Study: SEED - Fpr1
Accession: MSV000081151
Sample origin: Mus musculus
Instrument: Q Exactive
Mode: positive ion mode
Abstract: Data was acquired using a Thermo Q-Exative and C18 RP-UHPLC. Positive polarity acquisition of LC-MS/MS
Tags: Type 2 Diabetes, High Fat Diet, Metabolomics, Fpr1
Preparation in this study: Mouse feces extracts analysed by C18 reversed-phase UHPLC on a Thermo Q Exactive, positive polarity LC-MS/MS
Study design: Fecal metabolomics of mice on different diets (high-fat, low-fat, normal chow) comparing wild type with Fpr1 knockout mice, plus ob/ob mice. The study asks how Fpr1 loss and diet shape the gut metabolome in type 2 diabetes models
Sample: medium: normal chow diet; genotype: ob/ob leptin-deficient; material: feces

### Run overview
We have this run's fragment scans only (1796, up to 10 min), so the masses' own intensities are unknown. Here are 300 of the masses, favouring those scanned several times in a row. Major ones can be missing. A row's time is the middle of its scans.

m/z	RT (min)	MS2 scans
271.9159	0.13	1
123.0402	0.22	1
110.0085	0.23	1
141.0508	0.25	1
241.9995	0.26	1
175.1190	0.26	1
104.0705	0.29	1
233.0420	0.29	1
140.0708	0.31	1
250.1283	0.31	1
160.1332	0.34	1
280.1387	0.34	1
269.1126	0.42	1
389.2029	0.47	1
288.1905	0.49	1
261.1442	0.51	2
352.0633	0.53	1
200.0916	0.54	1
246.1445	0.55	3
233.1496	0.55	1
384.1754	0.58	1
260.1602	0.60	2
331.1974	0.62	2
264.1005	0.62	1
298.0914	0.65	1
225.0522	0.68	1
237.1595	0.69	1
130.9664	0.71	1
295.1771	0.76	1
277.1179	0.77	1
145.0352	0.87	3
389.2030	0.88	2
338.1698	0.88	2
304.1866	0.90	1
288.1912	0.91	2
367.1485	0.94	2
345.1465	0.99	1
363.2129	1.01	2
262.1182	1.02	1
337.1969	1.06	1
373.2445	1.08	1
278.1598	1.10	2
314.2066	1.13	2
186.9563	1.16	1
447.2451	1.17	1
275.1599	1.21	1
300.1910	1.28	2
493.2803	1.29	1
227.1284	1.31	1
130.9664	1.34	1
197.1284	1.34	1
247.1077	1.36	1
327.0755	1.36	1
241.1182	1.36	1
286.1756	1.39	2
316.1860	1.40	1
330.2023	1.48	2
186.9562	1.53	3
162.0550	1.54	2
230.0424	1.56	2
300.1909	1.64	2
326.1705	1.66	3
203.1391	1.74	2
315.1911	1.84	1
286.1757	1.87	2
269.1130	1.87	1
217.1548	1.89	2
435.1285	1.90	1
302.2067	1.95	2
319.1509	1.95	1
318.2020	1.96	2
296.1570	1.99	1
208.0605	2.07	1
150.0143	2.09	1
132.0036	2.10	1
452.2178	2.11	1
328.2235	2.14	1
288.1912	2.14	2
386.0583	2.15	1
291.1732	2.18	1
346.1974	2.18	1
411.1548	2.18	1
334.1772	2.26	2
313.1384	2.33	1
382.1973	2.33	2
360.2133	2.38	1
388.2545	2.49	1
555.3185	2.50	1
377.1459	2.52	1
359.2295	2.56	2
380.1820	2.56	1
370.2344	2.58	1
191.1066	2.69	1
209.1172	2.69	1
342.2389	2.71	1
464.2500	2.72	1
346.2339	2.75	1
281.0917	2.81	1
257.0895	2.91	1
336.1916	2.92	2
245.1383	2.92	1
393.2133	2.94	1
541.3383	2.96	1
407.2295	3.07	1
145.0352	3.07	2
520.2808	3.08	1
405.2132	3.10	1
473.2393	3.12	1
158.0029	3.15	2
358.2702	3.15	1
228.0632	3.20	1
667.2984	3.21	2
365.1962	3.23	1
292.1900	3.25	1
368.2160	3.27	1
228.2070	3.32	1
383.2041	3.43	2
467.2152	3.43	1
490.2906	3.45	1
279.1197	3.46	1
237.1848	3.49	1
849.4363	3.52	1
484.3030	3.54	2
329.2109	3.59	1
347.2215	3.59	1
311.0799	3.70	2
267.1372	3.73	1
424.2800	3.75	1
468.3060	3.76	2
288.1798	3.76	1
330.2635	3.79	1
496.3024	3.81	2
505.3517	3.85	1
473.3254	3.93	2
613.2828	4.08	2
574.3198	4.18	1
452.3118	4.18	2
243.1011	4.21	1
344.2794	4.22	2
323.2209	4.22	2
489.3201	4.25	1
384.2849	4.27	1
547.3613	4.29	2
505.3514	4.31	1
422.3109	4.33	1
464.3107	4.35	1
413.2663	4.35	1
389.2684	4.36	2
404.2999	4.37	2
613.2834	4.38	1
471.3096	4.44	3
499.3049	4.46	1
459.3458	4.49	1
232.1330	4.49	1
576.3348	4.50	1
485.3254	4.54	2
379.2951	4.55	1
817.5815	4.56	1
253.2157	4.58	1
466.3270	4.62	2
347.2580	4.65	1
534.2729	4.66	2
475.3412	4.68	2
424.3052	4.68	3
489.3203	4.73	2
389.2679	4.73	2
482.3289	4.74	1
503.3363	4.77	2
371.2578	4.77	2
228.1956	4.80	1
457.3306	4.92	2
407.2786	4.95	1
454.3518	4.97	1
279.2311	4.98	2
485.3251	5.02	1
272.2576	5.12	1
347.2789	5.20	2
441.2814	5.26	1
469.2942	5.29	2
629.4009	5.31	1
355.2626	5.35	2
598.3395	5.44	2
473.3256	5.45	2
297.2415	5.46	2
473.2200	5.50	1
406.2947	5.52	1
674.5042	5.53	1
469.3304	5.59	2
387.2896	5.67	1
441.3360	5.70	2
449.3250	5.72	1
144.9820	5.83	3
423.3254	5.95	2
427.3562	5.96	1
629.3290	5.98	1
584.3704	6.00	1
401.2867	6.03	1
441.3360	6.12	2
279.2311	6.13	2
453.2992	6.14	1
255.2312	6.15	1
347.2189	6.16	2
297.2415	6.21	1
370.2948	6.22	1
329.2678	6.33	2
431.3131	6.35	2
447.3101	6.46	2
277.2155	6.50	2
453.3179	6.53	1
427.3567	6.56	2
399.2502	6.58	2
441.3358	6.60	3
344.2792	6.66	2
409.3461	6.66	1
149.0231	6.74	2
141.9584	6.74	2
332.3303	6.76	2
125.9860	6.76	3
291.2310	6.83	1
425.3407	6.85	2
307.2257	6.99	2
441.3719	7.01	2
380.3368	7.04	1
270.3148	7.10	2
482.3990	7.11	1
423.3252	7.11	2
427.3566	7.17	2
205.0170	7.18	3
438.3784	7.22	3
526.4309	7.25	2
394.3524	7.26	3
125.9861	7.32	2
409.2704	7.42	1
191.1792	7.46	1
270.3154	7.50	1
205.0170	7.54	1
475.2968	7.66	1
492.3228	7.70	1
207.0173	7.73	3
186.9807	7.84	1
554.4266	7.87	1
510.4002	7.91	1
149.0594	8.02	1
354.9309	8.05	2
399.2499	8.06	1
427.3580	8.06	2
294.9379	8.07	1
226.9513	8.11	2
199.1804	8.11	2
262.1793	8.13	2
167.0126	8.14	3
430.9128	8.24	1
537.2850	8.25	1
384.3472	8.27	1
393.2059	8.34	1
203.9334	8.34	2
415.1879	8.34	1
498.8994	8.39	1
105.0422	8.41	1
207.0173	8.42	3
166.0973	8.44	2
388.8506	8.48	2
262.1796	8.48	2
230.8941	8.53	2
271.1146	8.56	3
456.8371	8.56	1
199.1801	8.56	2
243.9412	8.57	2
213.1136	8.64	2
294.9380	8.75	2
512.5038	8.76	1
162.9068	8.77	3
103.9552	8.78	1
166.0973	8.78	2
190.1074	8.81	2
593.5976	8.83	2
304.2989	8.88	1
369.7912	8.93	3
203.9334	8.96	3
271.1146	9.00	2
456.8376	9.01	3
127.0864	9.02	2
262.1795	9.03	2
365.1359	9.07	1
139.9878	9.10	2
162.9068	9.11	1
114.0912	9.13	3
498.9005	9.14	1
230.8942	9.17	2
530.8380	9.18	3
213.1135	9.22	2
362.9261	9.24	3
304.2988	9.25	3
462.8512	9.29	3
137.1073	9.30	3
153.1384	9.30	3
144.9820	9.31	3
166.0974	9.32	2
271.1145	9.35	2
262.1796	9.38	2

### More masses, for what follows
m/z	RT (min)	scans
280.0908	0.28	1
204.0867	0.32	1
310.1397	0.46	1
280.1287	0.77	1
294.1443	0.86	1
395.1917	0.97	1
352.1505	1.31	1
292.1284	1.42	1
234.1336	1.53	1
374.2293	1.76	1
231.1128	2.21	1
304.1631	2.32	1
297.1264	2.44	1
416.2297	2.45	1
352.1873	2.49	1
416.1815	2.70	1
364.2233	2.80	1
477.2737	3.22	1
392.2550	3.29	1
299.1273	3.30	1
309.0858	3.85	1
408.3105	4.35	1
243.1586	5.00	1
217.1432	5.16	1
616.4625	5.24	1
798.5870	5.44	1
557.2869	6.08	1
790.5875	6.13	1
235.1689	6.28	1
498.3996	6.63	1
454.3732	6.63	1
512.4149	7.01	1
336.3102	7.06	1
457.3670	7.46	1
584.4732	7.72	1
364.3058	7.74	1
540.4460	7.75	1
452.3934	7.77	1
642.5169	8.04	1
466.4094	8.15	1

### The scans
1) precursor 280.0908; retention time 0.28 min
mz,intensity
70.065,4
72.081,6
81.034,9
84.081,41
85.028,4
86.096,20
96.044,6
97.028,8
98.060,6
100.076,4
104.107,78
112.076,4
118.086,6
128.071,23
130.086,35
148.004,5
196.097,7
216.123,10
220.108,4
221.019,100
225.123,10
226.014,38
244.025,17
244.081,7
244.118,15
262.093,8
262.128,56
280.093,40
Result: [M+Na]+ of C8H20NO6P; a weak lead is Glycero-3-phosphocholine, C[N+](C)(C)CCOP(=O)([O-])OCC(O)CO or something close to it.
Possible structures for C8H20NO6P [M+Na]+ (probability):
- Glycero-3-phosphocholine, C[N+](C)(C)CCOP(=O)([O-])OCC(O)CO: 0.16
- other: 0.84
Peak assignments:
- 280.093: C8H20NNaO6P+ precursor
- 221.019: C5H11NaO6P+ (C3H9N lost)
- 130.086: C6H12NO2+
- 128.071: C6H10NO2+
- 118.086: C5H12NO2+
- 112.076: C6H10NO+
- 104.107: C5H14NO+
- 100.076: C5H10NO+
- 98.060: C5H8NO+
- 97.028: C5H5O2+
- 96.044: C5H6NO+
- 86.096: C5H12N+
- 85.028: C4H5O2+
- 84.081: C5H10N+
- 81.034: C5H5O+
- 72.081: C4H10N+
- 70.065: C4H8N+

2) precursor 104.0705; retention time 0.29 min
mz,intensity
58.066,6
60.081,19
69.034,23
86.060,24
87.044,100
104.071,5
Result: C4H9NO2, seen as [M+H]+. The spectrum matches gamma-Aminobutyric acid, NCCCC(=O)O (MSI level 2). The spectrum does not separate it from 3-aminoisobutanoic acid (CC(CN)C(=O)O). Belongs to Organic acids and derivatives > Carboxylic acids and derivatives.
Peak assignments:
- 104.071: C4H10NO2+ precursor
- 87.044: C4H7O2+ (NH3 lost)
- 86.060: C4H8NO+ (H2O lost)
- 69.034: C4H5O+ (H2O + NH3 lost)
- 60.081: C3H10N+ (CO2 lost)

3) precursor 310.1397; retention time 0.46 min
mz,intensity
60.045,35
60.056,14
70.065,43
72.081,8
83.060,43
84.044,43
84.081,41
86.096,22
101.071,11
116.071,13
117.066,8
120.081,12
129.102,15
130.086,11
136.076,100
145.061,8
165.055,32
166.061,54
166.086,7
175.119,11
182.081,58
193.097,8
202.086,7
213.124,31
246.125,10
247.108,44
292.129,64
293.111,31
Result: [M+H]+ of C14H19N3O5; a weak lead is Gln-Tyr, NC(=O)CCC(N)C(=O)NC(Cc1ccc(O)cc1)C(=O)O or something close to it. Likely class: Carboxylic acids and derivatives.
Peak assignments:
- 293.111: C14H17N2O5+ (NH3 lost)
- 292.129: C14H18N3O4+ (H2O lost)
- 247.108: C13H15N2O3+ (CH5NO2 lost)
- 246.125: C13H16N3O2+ (CH2O2 + H2O lost)
- 213.124: C10H17N2O3+ (C4H3NO2 lost)
- 202.086: C12H12NO2+
- 193.097: C10H13N2O2+
- 182.081: C9H12NO3+
- 166.086: C9H12NO2+
- 166.061: C7H8N3O2+
- 165.055: C9H9O3+
- 145.061: C5H9N2O3+
- 136.076: C8H10NO+
- 130.086: C6H12NO2+
- 129.102: C6H13N2O+
- 120.081: C8H10N+
- 117.066: C4H9N2O2+
- 116.071: C5H10NO2+
- 101.071: C4H9N2O+
- 86.096: C5H12N+
- 84.081: C5H10N+
- 84.044: C4H6NO+
- 83.060: C4H7N2+
- 72.081: C4H10N+
- 70.065: C4H8N+
- 60.045: C2H6NO+

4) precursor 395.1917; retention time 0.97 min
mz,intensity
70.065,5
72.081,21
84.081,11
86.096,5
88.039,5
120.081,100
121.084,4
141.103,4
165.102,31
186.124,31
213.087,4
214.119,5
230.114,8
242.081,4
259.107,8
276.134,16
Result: [M+H]+ of C18H26N4O6; probably Phe-Gln-Thr, CC(O)C(NC(=O)C(CCC(N)=O)NC(=O)C(N)Cc1ccccc1)C(=O)O or a near isomer. Likely class: Polypeptides.
Peak assignments:
- 276.134: C14H18N3O3+
- 259.107: C14H15N2O3+
- 230.114: C9H16N3O4+
- 214.119: C9H16N3O3+
- 213.087: C9H13N2O4+
- 186.124: C8H16N3O2+
- 165.102: C9H13N2O+
- 120.081: C8H10N+
- 88.039: C3H6NO2+
- 86.096: C5H12N+
- 84.081: C5H10N+
- 72.081: C4H10N+
- 70.065: C4H8N+

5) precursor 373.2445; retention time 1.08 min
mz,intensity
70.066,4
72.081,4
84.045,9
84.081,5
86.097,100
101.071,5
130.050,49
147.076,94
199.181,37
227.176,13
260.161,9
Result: [M+H]+ of C17H32N4O5; a weak lead is Ile-Ile-Gln, CCC(C)C(N)C(=O)NC(C(=O)NC(CCC(N)=O)C(=O)O)C(C)CC or something close to it.
Possible structures for C17H32N4O5 [M+H]+ (probability):
- Ile-Ile-Gln, CCC(C)C(N)C(=O)NC(C(=O)NC(CCC(N)=O)C(=O)O)C(C)CC: 0.12
- Ile-Leu-Gln, CCC(C)C(N)C(=O)NC(CC(C)C)C(=O)NC(CCC(N)=O)C(=O)O: 0.04
- Leu-Leu-Gln, CC(C)CC(N)C(=O)NC(CC(C)C)C(=O)NC(CCC(N)=O)C(=O)O: 0.03
- other: 0.81
Peak assignments:
- 260.161: C11H22N3O4+
- 227.176: C12H23N2O2+
- 199.181: C11H23N2O+
- 147.076: C5H11N2O3+
- 130.050: C5H8NO3+
- 101.071: C4H9N2O+
- 86.097: C5H12N+
- 84.081: C5H10N+
- 84.045: C4H6NO+
- 70.066: C4H8N+

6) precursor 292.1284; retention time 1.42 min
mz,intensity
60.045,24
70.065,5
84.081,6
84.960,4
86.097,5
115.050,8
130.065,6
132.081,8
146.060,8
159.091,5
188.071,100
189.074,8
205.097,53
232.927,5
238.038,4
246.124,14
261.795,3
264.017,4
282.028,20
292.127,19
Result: [M+H]+ of C14H17N3O4; probably NC(CO)C(=O)NC(Cc1c[nH]c2ccccc12)C(=O)O or a near isomer. Likely class: Carboxylic acids and derivatives.
Peak assignments:
- 292.127: C14H18N3O4+ precursor
- 246.124: C13H16N3O2+ (CH2O2 lost)
- 205.097: C11H13N2O2+ (C3H5NO2 lost)
- 188.071: C11H10NO2+
- 159.091: C10H11N2+
- 146.060: C9H8NO+
- 132.081: C9H10N+
- 130.065: C9H8N+
- 115.050: C4H7N2O2+
- 86.097: C5H12N+
- 84.081: C5H10N+
- 70.065: C4H8N+
- 60.045: C2H6NO+

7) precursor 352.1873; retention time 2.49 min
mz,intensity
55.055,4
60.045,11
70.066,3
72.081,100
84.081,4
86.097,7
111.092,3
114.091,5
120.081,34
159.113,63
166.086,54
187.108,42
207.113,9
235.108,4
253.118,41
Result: [M+H]+ of C17H25N3O5; probably Val-Ser-Phe, CC(C)C(N)C(=O)NC(CO)C(=O)NC(Cc1ccccc1)C(=O)O or a near isomer. Likely class: Polypeptides.
Peak assignments:
- 253.118: C12H17N2O4+ (C5H9NO lost)
- 235.108: C12H15N2O3+
- 207.113: C11H15N2O2+
- 187.108: C8H15N2O3+
- 166.086: C9H12NO2+
- 159.113: C7H15N2O2+
- 120.081: C8H10N+
- 114.091: C6H12NO+
- 86.097: C5H12N+
- 72.081: C4H10N+
- 60.045: C2H6NO+

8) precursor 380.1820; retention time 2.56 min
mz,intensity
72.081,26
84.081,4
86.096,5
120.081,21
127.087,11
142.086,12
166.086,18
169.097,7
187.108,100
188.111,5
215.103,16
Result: [M+H]+ of C18H25N3O6; a weak lead is Asp-Val-Phe, CC(C)C(NC(=O)C(N)CC(=O)O)C(=O)NC(Cc1ccccc1)C(=O)O or something close to it. Likely class: Polypeptides.
Peak assignments:
- 215.103: C9H15N2O4+
- 187.108: C8H15N2O3+
- 169.097: C8H13N2O2+
- 166.086: C9H12NO2+
- 142.086: C7H12NO2+
- 127.087: C6H11N2O+
- 120.081: C8H10N+
- 86.096: C5H12N+
- 72.081: C4H10N+

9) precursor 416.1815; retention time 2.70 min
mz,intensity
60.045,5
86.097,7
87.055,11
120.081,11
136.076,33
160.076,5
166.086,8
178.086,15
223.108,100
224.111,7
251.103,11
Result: [M+H]+ of C21H25N3O6; probably Ser-Tyr-Phe, NC(CO)C(=O)NC(Cc1ccc(O)cc1)C(=O)NC(Cc1ccccc1)C(=O)O or a near isomer.
Peak assignments:
- 251.103: C12H15N2O4+
- 223.108: C11H15N2O3+
- 178.086: C10H12NO2+
- 166.086: C9H12NO2+
- 160.076: C10H10NO+
- 136.076: C8H10NO+
- 120.081: C8H10N+
- 87.055: C3H7N2O+
- 86.097: C5H12N+
- 60.045: C2H6NO+

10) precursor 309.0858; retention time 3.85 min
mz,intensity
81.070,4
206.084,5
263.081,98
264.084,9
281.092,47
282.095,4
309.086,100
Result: Likely Flazin, O=C(O)c1cc2c([nH]c3ccccc32)c(-c2ccc(CO)o2)n1 (C17H12N2O4, [M+H]+).
Possible structures for C17H12N2O4 [M+H]+ (probability):
- Flazin, O=C(O)c1cc2c([nH]c3ccccc32)c(-c2ccc(CO)o2)n1: 0.75
- other: 0.25
Peak assignments:
- 309.086: C17H13N2O4+ precursor
- 281.092: C16H13N2O3+ (CO lost)
- 263.081: C16H11N2O2+ (CH2O2 lost)

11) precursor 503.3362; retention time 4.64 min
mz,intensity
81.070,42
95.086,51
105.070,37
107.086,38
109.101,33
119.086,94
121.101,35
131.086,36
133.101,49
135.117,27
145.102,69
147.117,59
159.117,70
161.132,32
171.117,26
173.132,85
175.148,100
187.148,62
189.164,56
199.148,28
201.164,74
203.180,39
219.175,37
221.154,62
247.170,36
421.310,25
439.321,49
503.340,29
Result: ilexgeninA, C30H46O6, [M+H]+, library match (level 2). SMILES CC1CCC2(C(=O)O)CCC3(C)C(=CCC4C5(C)CCC(O)C(C)(C(=O)O)C5CCC43C)C2C1(C)O. Class: Lipids and lipid-like molecules > Prenol lipids.
Peak assignments:
- 503.340: C30H47O6+ precursor
- 439.321: C29H43O3+ (CH2O2 + H2O lost)
- 421.310: C29H41O2+
- 247.170: C16H23O2+
- 221.154: C14H21O2+
- 219.175: C15H23O+
- 201.164: C15H21+
- 199.148: C15H19+
- 189.164: C14H21+
- 187.148: C14H19+
- 175.148: C13H19+
- 173.132: C13H17+
- 171.117: C13H15+
- 161.132: C12H17+
- 159.117: C12H15+
- 147.117: C11H15+
- 145.102: C11H13+
- 135.117: C10H15+
- 133.101: C10H13+
- 131.086: C10H11+
- 121.101: C9H13+
- 119.086: C9H11+
- 109.101: C8H13+
- 107.086: C8H11+
- 105.070: C8H9+
- 95.086: C7H11+
- 81.070: C6H9+

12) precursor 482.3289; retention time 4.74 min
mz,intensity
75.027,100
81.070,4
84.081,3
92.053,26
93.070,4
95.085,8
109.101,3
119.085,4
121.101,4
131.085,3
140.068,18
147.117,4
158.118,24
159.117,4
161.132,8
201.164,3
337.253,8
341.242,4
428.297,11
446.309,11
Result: [M+H]+ of C27H47NO4S; a weak lead is CSCCNC(=O)CCC(C)C1CCC2C3C(O)CC4CC(O)CCC4(C)C3CC(O)C12C or something close to it. Likely class: Steroids and steroid derivatives. A better scan would help confirm this.
Possible structures for C27H47NO4S [M+H]+ (probability):
- CSCCNC(=O)CCC(C)C1CCC2C3C(O)CC4CC(O)CCC4(C)C3CC(O)C12C: 0.36
- CSCCNC(=O)CCC(C)C1CCC2C3C(O)C(O)C4CC(O)CCC4(C)C3CCC12C: 0.12
- other: 0.52
Peak assignments:
- 446.309: C27H44NO2S+ (2 H2O lost)
- 428.297: C27H42NOS+ (3 H2O lost)
- 337.253: C24H33O+
- 161.132: C12H17+
- 158.118: C8H16NO2+
- 147.117: C11H15+
- 121.101: C9H13+
- 119.085: C9H11+
- 95.085: C7H11+
- 92.053: C3H10NS+
- 75.027: C3H7S+

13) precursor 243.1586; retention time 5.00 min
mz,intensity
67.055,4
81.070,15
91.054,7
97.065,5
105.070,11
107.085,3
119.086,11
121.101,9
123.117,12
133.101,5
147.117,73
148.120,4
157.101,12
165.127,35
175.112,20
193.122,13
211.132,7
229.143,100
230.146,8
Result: A weak lead: FA 12:2;O2 methyl ester, C13H22O4, [M+H]+.
Peak assignments:
- 229.143: C12H21O4+ (CH2 lost)
- 211.132: C12H19O3+ (CH4O lost)
- 193.122: C12H17O2+
- 175.112: C12H15O+
- 165.127: C11H17O+ (C2H6O3 lost)
- 157.101: C12H13+
- 147.117: C11H15+
- 133.101: C10H13+
- 123.117: C9H15+
- 121.101: C9H13+
- 119.086: C9H11+
- 105.070: C8H9+
- 97.065: C6H9O+
- 91.054: C7H7+
- 81.070: C6H9+

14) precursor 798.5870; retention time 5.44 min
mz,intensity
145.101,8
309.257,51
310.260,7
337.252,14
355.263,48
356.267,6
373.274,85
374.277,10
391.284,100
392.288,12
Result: [2M+NH4]+ of C24H38O4; probably 12-Ketolithocholic acid, CC(CCC(=O)O)C1CCC2C3CCC4CC(O)CCC4(C)C3CC(=O)C12C or a near isomer. Likely class: Steroids and steroid derivatives. This ion alone may not settle the call.
Peak assignments:
- 391.284: C24H39O4+
- 373.274: C24H37O3+
- 355.263: C24H35O2+
- 337.252: C24H33O+
- 309.257: C23H33+
- 145.101: C11H13+

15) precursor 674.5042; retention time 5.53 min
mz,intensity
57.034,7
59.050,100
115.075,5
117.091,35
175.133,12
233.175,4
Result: [M+NH4]+ of C33H68O12: PPG (11), CC(O)COC(C)COC(C)COC(C)COC(C)COC(C)COC(C)COC(C)COC(C)COC(C)COC(C)CO. Likely class: Organooxygen compounds.
Possible structures for C33H68O12 [M+NH4]+ (probability):
- PPG (11), CC(O)COC(C)COC(C)COC(C)COC(C)COC(C)COC(C)COC(C)COC(C)COC(C)COC(C)CO: 0.94
- other: 0.06
Peak assignments:
- 175.133: C9H19O3+
- 117.091: C6H13O2+
- 115.075: C6H11O2+
- 59.050: C3H7O+
- 57.034: C3H5O+

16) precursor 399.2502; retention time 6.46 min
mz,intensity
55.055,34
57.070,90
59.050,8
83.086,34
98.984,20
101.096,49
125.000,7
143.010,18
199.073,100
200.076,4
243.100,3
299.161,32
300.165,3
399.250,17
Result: [M+H]+ of C18H39O7P: Tri(butoxyethyl)phosphate, CCCCOCCOP(=O)(OCCOCCCC)OCCOCCCC. Likely class: Organic phosphoric acids and derivatives.
Possible structures for C18H39O7P [M+H]+ (probability):
- Tri(butoxyethyl)phosphate, CCCCOCCOP(=O)(OCCOCCCC)OCCOCCCC: 0.97
- other: 0.03
Peak assignments:
- 399.250: C18H40O7P+ precursor
- 299.161: C12H28O6P+ (*OP(=O)(OCCOCCCC)OCCOCCCC)
- 199.073: C6H16O5P+
- 143.010: C2H8O5P+
- 125.000: C2H6O4P+
- 101.096: C6H13O+ (*CCOCCCC)
- 98.984: H4O4P+
- 83.086: C6H11+
- 59.050: C3H7O+
- 57.070: C4H9+ (*CCCC)
- 55.055: C4H7+

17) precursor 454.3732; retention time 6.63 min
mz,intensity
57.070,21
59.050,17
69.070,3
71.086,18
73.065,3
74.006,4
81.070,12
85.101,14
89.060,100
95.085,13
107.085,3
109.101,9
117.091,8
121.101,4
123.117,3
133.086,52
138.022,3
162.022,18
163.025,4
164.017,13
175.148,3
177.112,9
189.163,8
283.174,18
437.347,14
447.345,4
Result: [M+NH4]+ of C23H48O7; a weak lead is CCCCCCCCCCCOCCOCCOCCOCCOCCOCCO or something close to it. Likely class: Organooxygen compounds.
Peak assignments:
- 437.347: C23H49O7+ (NH3 lost)
- 283.174: C12H27O7+
- 189.163: C14H21+
- 177.112: C8H17O4+
- 133.086: C6H13O3+
- 117.091: C6H13O2+
- 109.101: C8H13+
- 95.085: C7H11+
- 89.060: C4H9O2+
- 85.101: C6H13+
- 81.070: C6H9+
- 71.086: C5H11+
- 59.050: C3H7O+
- 57.070: C4H9+

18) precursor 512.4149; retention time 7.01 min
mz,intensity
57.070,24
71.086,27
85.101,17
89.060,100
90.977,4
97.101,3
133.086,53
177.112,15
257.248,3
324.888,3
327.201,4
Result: [M+NH4]+ of C26H54O8; a weak lead is Dodecylheptaglycol, CCCCCCCCCCCCOCCOCCOCCOCCOCCOCCOCCO or something close to it. Likely class: Organooxygen compounds.
Peak assignments:
- 327.201: C14H31O8+
- 177.112: C8H17O4+
- 133.086: C6H13O3+
- 89.060: C4H9O2+
- 85.101: C6H13+
- 71.086: C5H11+
- 57.070: C4H9+

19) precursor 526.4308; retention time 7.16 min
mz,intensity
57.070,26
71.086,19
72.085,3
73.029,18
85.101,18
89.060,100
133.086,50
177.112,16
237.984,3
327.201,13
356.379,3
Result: [M+NH4]+ of C27H56O8; probably CCCCCCCCCCCCCOCCOCCOCCOCCOCCOCCOCCO or a near isomer. Likely class: Organooxygen compounds.
Peak assignments:
- 327.201: C14H31O8+
- 85.101: C6H13+
- 73.029: C3H5O2+
- 71.086: C5H11+
- 57.070: C4H9+

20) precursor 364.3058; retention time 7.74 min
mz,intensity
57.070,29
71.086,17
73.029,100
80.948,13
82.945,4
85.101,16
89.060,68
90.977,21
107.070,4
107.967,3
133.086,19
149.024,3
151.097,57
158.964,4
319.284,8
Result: [M+NH4]+ of C19H38O5; probably 2-[2-(2-dodecoxyethoxy)ethoxy]ethyl formate, CCCCCCCCCCCCOCCOCCOCCOC=O or a near isomer. Likely class: Carboxylic acids and derivatives.
Peak assignments:
- 319.284: C18H39O4+ (CH3NO lost)
- 151.097: C6H15O4+
- 85.101: C6H13+
- 73.029: C3H5O2+
- 71.086: C5H11+
- 57.070: C4H9+

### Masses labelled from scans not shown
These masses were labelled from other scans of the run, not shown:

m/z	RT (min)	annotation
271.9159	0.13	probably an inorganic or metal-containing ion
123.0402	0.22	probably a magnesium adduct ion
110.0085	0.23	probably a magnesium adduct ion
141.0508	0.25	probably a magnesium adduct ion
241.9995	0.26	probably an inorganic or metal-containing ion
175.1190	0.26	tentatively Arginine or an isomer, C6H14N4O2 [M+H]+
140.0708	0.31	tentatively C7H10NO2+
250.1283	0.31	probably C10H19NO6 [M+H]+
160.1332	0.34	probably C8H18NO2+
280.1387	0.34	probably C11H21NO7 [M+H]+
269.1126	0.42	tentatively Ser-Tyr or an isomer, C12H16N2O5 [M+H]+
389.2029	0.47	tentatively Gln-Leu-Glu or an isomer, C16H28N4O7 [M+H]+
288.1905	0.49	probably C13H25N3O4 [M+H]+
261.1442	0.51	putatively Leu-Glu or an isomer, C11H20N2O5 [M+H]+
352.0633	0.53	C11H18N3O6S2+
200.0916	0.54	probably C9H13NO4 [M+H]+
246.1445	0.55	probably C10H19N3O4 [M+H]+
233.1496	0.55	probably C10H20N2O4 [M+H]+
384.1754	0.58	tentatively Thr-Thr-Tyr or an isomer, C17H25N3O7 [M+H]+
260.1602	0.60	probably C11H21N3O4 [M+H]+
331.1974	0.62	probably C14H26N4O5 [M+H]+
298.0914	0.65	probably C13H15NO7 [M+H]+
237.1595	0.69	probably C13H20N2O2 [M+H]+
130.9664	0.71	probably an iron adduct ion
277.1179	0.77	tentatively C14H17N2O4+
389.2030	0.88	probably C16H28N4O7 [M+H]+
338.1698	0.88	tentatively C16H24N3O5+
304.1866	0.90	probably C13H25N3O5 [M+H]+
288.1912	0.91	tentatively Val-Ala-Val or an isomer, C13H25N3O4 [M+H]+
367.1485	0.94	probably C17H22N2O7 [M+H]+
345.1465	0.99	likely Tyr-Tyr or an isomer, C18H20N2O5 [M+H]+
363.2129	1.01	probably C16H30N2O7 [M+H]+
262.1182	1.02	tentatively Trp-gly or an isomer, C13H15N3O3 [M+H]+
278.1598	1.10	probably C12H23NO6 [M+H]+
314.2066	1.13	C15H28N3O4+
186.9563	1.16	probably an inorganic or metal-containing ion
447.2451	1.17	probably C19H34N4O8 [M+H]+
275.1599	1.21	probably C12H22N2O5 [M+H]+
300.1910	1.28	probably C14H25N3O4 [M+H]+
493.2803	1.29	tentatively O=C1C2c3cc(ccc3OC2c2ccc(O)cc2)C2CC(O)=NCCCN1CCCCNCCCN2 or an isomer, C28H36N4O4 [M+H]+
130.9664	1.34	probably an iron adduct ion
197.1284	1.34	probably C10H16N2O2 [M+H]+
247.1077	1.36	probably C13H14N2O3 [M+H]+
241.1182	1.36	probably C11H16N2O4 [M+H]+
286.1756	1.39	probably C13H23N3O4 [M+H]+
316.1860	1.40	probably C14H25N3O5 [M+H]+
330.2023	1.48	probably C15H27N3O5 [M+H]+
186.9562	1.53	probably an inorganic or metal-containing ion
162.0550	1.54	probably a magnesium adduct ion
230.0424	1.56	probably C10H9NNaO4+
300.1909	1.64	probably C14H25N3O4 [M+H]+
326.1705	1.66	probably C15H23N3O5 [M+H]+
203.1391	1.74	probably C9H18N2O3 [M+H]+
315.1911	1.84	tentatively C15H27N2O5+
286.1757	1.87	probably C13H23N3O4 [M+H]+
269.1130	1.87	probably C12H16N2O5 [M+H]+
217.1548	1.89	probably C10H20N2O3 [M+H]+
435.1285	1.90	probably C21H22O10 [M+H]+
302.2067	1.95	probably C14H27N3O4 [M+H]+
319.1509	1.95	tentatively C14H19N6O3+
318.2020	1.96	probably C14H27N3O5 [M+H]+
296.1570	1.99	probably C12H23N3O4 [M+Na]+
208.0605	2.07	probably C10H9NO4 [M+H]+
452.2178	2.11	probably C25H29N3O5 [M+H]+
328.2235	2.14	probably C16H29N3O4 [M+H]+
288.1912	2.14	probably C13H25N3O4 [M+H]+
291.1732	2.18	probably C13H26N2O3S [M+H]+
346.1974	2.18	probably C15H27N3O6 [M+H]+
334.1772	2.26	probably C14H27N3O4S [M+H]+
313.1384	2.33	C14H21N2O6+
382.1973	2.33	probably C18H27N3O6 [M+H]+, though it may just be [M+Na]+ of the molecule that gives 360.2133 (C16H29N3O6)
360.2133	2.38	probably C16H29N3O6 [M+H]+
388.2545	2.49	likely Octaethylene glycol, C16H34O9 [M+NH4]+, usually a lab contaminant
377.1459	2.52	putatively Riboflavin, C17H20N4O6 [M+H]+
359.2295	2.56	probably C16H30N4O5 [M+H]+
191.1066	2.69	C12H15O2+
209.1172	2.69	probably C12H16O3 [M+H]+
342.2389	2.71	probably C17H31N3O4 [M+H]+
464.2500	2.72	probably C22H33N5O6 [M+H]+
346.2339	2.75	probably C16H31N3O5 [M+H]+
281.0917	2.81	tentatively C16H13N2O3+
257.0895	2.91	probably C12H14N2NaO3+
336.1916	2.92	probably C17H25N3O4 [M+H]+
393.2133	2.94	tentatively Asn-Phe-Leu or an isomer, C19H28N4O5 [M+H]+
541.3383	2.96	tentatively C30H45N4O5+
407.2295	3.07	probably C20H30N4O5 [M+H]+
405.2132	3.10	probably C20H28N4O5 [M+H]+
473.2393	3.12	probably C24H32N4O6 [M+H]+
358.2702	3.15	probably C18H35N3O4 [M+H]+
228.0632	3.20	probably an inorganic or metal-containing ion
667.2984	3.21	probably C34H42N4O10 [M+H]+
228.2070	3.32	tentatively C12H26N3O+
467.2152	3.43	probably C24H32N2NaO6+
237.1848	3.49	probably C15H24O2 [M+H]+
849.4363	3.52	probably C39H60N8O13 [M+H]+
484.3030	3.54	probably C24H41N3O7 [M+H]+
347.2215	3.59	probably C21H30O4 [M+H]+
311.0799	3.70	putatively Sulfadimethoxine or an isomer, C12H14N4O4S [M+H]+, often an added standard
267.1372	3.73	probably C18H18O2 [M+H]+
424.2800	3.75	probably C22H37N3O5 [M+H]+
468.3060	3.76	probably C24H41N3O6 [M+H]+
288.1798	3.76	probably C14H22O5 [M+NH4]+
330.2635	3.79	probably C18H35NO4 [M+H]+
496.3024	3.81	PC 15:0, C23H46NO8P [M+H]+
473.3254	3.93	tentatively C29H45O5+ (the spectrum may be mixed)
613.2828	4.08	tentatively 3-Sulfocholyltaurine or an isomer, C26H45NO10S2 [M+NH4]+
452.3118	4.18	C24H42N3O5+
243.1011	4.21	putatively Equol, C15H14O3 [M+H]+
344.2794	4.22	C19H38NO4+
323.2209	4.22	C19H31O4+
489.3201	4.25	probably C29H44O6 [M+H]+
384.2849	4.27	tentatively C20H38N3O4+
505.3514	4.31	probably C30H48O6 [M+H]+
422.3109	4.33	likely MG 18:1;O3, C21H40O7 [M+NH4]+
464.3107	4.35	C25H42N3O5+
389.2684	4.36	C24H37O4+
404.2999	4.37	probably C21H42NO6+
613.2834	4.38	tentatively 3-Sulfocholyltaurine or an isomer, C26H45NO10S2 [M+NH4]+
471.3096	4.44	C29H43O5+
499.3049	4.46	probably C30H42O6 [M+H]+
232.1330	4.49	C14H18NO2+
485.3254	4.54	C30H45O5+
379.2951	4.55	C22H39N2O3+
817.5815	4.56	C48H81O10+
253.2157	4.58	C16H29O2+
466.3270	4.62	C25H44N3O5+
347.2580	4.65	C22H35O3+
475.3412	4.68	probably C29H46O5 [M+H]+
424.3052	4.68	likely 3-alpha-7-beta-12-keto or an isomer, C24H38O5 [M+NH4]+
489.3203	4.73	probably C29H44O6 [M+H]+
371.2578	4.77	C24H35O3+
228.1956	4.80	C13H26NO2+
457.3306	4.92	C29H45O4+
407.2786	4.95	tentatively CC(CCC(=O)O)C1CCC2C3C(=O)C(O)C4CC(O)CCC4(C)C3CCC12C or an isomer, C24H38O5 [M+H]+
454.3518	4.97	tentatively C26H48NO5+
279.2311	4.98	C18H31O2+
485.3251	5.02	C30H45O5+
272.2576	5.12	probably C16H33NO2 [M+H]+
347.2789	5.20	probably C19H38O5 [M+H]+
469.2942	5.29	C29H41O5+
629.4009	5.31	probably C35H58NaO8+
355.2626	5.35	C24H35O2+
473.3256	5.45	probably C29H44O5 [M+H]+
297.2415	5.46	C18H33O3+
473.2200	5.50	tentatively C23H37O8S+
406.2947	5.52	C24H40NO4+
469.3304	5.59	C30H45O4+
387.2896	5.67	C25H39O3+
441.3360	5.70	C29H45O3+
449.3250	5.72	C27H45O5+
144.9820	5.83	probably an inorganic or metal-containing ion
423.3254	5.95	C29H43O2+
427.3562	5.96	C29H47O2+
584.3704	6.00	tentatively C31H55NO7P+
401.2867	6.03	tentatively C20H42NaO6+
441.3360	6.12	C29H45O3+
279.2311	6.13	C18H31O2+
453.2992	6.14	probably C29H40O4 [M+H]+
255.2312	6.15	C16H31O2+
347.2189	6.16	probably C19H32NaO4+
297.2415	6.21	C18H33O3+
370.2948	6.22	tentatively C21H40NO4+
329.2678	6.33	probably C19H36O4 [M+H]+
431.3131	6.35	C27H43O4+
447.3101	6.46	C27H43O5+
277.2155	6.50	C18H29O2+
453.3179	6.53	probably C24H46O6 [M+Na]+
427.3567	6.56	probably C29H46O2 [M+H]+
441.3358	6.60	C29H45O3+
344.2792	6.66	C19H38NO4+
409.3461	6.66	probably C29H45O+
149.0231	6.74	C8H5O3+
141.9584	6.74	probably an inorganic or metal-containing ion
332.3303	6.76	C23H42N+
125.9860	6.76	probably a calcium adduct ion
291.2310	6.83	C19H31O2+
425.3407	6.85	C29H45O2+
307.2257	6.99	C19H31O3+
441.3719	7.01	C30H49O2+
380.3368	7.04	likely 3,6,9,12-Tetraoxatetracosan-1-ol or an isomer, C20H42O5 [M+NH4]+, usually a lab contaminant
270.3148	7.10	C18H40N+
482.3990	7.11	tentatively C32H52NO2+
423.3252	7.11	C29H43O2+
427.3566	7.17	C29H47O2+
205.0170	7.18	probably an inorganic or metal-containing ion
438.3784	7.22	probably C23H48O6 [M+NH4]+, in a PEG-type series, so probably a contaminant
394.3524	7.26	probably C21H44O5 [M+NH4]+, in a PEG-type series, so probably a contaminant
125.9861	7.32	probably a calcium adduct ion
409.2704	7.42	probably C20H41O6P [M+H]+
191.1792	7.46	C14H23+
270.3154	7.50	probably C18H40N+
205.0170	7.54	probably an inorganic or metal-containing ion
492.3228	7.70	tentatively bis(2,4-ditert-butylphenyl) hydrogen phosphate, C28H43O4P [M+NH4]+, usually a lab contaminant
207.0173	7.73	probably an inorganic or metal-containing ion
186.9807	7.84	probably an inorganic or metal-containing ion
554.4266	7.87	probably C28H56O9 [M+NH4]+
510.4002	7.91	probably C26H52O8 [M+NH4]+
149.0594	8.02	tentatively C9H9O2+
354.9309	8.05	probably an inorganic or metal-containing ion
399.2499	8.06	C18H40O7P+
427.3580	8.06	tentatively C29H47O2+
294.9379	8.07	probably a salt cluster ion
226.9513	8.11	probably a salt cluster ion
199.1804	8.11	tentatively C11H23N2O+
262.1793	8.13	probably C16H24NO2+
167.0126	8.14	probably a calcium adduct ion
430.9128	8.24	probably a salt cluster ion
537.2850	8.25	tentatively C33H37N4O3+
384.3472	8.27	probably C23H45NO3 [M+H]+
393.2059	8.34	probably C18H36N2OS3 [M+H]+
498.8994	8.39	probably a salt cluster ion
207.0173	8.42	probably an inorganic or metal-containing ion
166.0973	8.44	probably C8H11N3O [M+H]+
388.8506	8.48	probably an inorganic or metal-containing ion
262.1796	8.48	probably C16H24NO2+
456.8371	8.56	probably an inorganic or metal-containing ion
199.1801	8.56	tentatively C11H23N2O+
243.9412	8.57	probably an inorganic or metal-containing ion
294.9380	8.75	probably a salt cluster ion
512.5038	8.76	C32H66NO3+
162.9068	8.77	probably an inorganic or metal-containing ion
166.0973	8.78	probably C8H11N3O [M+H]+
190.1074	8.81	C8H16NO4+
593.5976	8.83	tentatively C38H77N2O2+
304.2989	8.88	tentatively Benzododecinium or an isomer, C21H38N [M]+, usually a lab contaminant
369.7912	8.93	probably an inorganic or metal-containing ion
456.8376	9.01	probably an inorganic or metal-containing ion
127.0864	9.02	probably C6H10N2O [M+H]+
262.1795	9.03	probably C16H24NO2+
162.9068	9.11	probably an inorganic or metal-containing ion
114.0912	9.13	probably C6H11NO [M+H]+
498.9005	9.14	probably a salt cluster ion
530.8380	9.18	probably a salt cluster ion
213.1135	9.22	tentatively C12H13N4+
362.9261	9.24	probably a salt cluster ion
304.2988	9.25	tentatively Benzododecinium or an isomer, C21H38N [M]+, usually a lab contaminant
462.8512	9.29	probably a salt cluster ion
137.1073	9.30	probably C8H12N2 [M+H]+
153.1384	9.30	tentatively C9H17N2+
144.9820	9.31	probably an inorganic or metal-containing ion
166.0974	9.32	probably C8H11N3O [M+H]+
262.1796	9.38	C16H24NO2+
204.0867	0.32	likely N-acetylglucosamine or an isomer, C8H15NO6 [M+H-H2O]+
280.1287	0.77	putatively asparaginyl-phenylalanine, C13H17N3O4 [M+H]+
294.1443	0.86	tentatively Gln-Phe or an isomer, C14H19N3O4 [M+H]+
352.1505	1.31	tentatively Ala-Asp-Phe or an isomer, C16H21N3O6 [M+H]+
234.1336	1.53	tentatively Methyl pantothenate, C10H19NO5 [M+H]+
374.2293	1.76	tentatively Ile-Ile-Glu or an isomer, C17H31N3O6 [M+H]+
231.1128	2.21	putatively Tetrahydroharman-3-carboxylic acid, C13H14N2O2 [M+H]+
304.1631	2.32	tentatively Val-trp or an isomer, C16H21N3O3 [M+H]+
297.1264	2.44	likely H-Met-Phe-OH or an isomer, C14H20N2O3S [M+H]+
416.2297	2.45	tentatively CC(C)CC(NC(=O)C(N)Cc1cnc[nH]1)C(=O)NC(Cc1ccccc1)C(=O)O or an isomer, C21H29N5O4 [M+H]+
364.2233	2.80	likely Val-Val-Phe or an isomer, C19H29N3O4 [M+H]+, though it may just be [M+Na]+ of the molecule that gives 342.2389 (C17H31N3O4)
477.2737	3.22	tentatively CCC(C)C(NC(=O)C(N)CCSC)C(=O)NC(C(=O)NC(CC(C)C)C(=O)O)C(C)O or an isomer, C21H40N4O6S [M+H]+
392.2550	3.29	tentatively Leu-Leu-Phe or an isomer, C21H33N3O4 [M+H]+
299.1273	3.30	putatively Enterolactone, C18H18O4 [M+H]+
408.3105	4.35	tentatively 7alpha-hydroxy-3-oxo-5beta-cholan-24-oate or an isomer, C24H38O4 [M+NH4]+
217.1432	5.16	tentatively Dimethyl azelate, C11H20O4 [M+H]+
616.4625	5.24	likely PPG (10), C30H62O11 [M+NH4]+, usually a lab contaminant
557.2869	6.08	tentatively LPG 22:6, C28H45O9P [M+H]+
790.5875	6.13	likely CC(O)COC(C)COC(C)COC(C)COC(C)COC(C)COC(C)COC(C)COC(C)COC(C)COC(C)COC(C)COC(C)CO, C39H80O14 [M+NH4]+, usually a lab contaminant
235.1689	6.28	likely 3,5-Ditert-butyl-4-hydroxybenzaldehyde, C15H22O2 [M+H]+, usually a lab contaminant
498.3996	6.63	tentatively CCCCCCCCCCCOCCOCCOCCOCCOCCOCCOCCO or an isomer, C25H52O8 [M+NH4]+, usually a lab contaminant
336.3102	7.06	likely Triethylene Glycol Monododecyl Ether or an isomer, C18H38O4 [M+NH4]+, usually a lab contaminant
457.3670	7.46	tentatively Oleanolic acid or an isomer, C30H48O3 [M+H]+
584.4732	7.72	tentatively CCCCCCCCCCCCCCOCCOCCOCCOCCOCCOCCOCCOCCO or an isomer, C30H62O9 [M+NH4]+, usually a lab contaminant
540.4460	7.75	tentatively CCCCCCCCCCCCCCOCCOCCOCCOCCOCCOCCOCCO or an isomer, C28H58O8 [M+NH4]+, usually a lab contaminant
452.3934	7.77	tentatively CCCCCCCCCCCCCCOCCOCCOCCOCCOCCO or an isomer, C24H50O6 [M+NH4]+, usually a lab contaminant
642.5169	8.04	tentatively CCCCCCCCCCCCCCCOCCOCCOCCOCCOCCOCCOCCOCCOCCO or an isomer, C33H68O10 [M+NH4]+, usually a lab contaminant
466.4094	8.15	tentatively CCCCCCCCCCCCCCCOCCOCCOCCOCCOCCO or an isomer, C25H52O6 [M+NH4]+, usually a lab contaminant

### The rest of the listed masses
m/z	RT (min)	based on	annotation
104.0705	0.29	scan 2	putatively gamma-Aminobutyric acid or an isomer, C4H9NO2 [M+H]+
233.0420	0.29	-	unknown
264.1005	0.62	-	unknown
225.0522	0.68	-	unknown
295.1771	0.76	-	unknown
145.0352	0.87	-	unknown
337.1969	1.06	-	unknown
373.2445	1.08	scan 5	tentatively Ile-Ile-Gln or an isomer, C17H32N4O5 [M+H]+
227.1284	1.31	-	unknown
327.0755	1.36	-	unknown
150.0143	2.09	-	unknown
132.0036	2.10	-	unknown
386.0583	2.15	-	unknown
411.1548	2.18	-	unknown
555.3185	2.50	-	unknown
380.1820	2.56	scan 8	tentatively Asp-Val-Phe or an isomer, C18H25N3O6 [M+H]+
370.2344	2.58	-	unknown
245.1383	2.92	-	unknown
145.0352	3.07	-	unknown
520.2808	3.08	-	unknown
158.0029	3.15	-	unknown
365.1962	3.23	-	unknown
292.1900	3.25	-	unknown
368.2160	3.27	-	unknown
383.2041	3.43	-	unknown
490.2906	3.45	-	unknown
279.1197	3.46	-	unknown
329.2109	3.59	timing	probably [M+H-H2O]+ of the molecule that gives 347.2215 (C21H30O4)
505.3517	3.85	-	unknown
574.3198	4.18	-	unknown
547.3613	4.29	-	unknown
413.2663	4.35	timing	probably [M+Na]+ of the molecule that gives 408.3105 (tentatively 7alpha-hydroxy-3-oxo-5beta-cholan-24-oate or an isomer)
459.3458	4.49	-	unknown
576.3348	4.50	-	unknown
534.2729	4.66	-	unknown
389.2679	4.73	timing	probably [M+H-H2O]+ of the molecule that gives 424.3052 (likely 3-alpha-7-beta-12-keto or an isomer)
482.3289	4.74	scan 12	tentatively CSCCNC(=O)CCC(C)C1CCC2C3C(O)CC4CC(O)CCC4(C)C3CC(O)C12C or an isomer, C27H47NO4S [M+H]+
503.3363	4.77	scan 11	putatively ilexgeninA, C30H46O6 [M+H]+
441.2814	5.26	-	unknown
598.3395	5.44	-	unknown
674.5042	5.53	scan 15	PPG (11), C33H68O12 [M+NH4]+, usually a lab contaminant
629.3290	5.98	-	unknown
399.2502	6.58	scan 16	Tri(butoxyethyl)phosphate, C18H39O7P [M+H]+, usually a lab contaminant
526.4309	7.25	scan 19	likely CCCCCCCCCCCCCOCCOCCOCCOCCOCCOCCOCCO or an isomer, C27H56O8 [M+NH4]+, usually a lab contaminant
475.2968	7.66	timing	probably [M+H]+ of the molecule that gives 492.3228 (C28H43O4P), usually a lab contaminant
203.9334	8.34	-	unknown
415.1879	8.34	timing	probably [M+Na]+ of the molecule that gives 393.2059 (C18H36N2OS3)
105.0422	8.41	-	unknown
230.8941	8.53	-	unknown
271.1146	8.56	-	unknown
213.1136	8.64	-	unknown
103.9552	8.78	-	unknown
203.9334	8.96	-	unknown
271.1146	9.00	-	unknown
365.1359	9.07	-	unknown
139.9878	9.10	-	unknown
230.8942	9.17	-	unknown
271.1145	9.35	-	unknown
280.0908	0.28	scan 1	tentatively Glycero-3-phosphocholine or an isomer, C8H20NO6P [M+Na]+
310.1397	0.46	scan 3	tentatively Gln-Tyr or an isomer, C14H19N3O5 [M+H]+
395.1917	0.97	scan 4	likely Phe-Gln-Thr or an isomer, C18H26N4O6 [M+H]+
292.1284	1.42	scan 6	likely NC(CO)C(=O)NC(Cc1c[nH]c2ccccc12)C(=O)O or an isomer, C14H17N3O4 [M+H]+
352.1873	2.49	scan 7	likely Val-Ser-Phe or an isomer, C17H25N3O5 [M+H]+
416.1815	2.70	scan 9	likely Ser-Tyr-Phe or an isomer, C21H25N3O6 [M+H]+
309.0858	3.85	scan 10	likely Flazin, C17H12N2O4 [M+H]+
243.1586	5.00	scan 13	tentatively FA 12:2;O2 methyl ester, C13H22O4 [M+H]+
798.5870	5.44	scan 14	likely 12-Ketolithocholic acid or an isomer, C24H38O4 [2M+NH4]+
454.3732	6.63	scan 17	tentatively CCCCCCCCCCCOCCOCCOCCOCCOCCOCCO or an isomer, C23H48O7 [M+NH4]+, usually a lab contaminant
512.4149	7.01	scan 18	tentatively Dodecylheptaglycol or an isomer, C26H54O8 [M+NH4]+, usually a lab contaminant
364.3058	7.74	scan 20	likely 2-[2-(2-dodecoxyethoxy)ethoxy]ethyl formate or an isomer, C19H38O5 [M+NH4]+, usually a lab contaminant

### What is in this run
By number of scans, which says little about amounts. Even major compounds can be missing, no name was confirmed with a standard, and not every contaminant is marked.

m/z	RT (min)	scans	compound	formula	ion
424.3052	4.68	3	likely 3-alpha-7-beta-12-keto or an isomer	C24H38O5	[M+NH4]+
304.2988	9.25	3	tentatively Benzododecinium or an isomer, usually a lab contaminant	C21H38N	[M]+
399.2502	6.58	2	Tri(butoxyethyl)phosphate, usually a lab contaminant	C18H39O7P	[M+H]+
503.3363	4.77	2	putatively ilexgeninA	C30H46O6	[M+H]+
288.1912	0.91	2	tentatively Val-Ala-Val or an isomer	C13H25N3O4	[M+H]+
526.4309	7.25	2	likely CCCCCCCCCCCCCOCCOCCOCCOCCOCCOCCOCCO or an isomer, usually a lab contaminant	C27H56O8	[M+NH4]+
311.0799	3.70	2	putatively Sulfadimethoxine or an isomer, often an added standard	C12H14N4O4S	[M+H]+
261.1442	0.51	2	putatively Leu-Glu or an isomer	C11H20N2O5	[M+H]+
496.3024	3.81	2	PC 15:0	C23H46NO8P	[M+H]+
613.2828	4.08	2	tentatively 3-Sulfocholyltaurine or an isomer	C26H45NO10S2	[M+NH4]+
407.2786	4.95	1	tentatively CC(CCC(=O)O)C1CCC2C3C(=O)C(O)C4CC(O)CCC4(C)C3CCC12C or an isomer	C24H38O5	[M+H]+
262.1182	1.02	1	tentatively Trp-gly or an isomer	C13H15N3O3	[M+H]+
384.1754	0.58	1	tentatively Thr-Thr-Tyr or an isomer	C17H25N3O7	[M+H]+
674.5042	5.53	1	PPG (11), usually a lab contaminant	C33H68O12	[M+NH4]+
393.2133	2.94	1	tentatively Asn-Phe-Leu or an isomer	C19H28N4O5	[M+H]+
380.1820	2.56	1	tentatively Asp-Val-Phe or an isomer	C18H25N3O6	[M+H]+
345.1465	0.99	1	likely Tyr-Tyr or an isomer	C18H20N2O5	[M+H]+
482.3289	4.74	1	tentatively CSCCNC(=O)CCC(C)C1CCC2C3C(O)CC4CC(O)CCC4(C)C3CC(O)C12C or an isomer	C27H47NO4S	[M+H]+
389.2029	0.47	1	tentatively Gln-Leu-Glu or an isomer	C16H28N4O7	[M+H]+
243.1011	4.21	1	putatively Equol	C15H14O3	[M+H]+
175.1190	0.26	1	tentatively Arginine or an isomer	C6H14N4O2	[M+H]+
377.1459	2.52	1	putatively Riboflavin	C17H20N4O6	[M+H]+
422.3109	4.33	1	likely MG 18:1;O3	C21H40O7	[M+NH4]+
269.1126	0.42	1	tentatively Ser-Tyr or an isomer	C12H16N2O5	[M+H]+
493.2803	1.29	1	tentatively O=C1C2c3cc(ccc3OC2c2ccc(O)cc2)C2CC(O)=NCCCN1CCCCNCCCN2 or an isomer	C28H36N4O4	[M+H]+
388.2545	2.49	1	likely Octaethylene glycol, usually a lab contaminant	C16H34O9	[M+NH4]+
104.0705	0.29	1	putatively gamma-Aminobutyric acid or an isomer	C4H9NO2	[M+H]+
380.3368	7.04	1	likely 3,6,9,12-Tetraoxatetracosan-1-ol or an isomer, usually a lab contaminant	C20H42O5	[M+NH4]+
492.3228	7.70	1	tentatively bis(2,4-ditert-butylphenyl) hydrogen phosphate, usually a lab contaminant	C28H43O4P	[M+NH4]+
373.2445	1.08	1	tentatively Ile-Ile-Gln or an isomer	C17H32N4O5	[M+H]+
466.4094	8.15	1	tentatively CCCCCCCCCCCCCCCOCCOCCOCCOCCOCCO or an isomer, usually a lab contaminant	C25H52O6	[M+NH4]+
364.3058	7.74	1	likely 2-[2-(2-dodecoxyethoxy)ethoxy]ethyl formate or an isomer, usually a lab contaminant	C19H38O5	[M+NH4]+
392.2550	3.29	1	tentatively Leu-Leu-Phe or an isomer	C21H33N3O4	[M+H]+
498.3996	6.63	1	tentatively CCCCCCCCCCCOCCOCCOCCOCCOCCOCCOCCO or an isomer, usually a lab contaminant	C25H52O8	[M+NH4]+
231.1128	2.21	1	putatively Tetrahydroharman-3-carboxylic acid	C13H14N2O2	[M+H]+
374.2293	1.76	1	tentatively Ile-Ile-Glu or an isomer	C17H31N3O6	[M+H]+
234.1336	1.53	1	tentatively Methyl pantothenate	C10H19NO5	[M+H]+
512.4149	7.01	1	tentatively Dodecylheptaglycol or an isomer, usually a lab contaminant	C26H54O8	[M+NH4]+
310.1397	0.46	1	tentatively Gln-Tyr or an isomer	C14H19N3O5	[M+H]+
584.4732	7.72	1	tentatively CCCCCCCCCCCCCCOCCOCCOCCOCCOCCOCCOCCOCCO or an isomer, usually a lab contaminant	C30H62O9	[M+NH4]+
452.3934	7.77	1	tentatively CCCCCCCCCCCCCCOCCOCCOCCOCCOCCO or an isomer, usually a lab contaminant	C24H50O6	[M+NH4]+
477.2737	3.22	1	tentatively CCC(C)C(NC(=O)C(N)CCSC)C(=O)NC(C(=O)NC(CC(C)C)C(=O)O)C(C)O or an isomer	C21H40N4O6S	[M+H]+
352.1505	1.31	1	tentatively Ala-Asp-Phe or an isomer	C16H21N3O6	[M+H]+
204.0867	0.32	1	likely N-acetylglucosamine or an isomer	C8H15NO6	[M+H-H2O]+
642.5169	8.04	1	tentatively CCCCCCCCCCCCCCCOCCOCCOCCOCCOCCOCCOCCOCCOCCO or an isomer, usually a lab contaminant	C33H68O10	[M+NH4]+
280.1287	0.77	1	putatively asparaginyl-phenylalanine	C13H17N3O4	[M+H]+
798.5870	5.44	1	likely 12-Ketolithocholic acid or an isomer	C24H38O4	[2M+NH4]+
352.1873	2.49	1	likely Val-Ser-Phe or an isomer	C17H25N3O5	[M+H]+
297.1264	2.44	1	likely H-Met-Phe-OH or an isomer	C14H20N2O3S	[M+H]+
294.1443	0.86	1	tentatively Gln-Phe or an isomer	C14H19N3O4	[M+H]+
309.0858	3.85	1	likely Flazin	C17H12N2O4	[M+H]+
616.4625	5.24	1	likely PPG (10), usually a lab contaminant	C30H62O11	[M+NH4]+
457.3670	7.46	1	tentatively Oleanolic acid or an isomer	C30H48O3	[M+H]+
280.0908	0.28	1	tentatively Glycero-3-phosphocholine or an isomer	C8H20NO6P	[M+Na]+
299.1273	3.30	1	putatively Enterolactone	C18H18O4	[M+H]+
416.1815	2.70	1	likely Ser-Tyr-Phe or an isomer	C21H25N3O6	[M+H]+
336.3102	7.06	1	likely Triethylene Glycol Monododecyl Ether or an isomer, usually a lab contaminant	C18H38O4	[M+NH4]+
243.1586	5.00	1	tentatively FA 12:2;O2 methyl ester	C13H22O4	[M+H]+
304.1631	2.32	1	tentatively Val-trp or an isomer	C16H21N3O3	[M+H]+
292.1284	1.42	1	likely NC(CO)C(=O)NC(Cc1c[nH]c2ccccc12)C(=O)O or an isomer	C14H17N3O4	[M+H]+
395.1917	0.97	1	likely Phe-Gln-Thr or an isomer	C18H26N4O6	[M+H]+
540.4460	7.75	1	tentatively CCCCCCCCCCCCCCOCCOCCOCCOCCOCCOCCOCCO or an isomer, usually a lab contaminant	C28H58O8	[M+NH4]+
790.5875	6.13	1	likely CC(O)COC(C)COC(C)COC(C)COC(C)COC(C)COC(C)COC(C)COC(C)COC(C)COC(C)COC(C)COC(C)CO, usually a lab contaminant	C39H80O14	[M+NH4]+
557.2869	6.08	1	tentatively LPG 22:6	C28H45O9P	[M+H]+
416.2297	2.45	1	tentatively CC(C)CC(NC(=O)C(N)Cc1cnc[nH]1)C(=O)NC(Cc1ccccc1)C(=O)O or an isomer	C21H29N5O4	[M+H]+
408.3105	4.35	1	tentatively 7alpha-hydroxy-3-oxo-5beta-cholan-24-oate or an isomer	C24H38O4	[M+NH4]+
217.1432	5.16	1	tentatively Dimethyl azelate	C11H20O4	[M+H]+
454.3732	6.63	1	tentatively CCCCCCCCCCCOCCOCCOCCOCCOCCOCCO or an isomer, usually a lab contaminant	C23H48O7	[M+NH4]+
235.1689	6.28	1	likely 3,5-Ditert-butyl-4-hydroxybenzaldehyde, usually a lab contaminant	C15H22O2	[M+H]+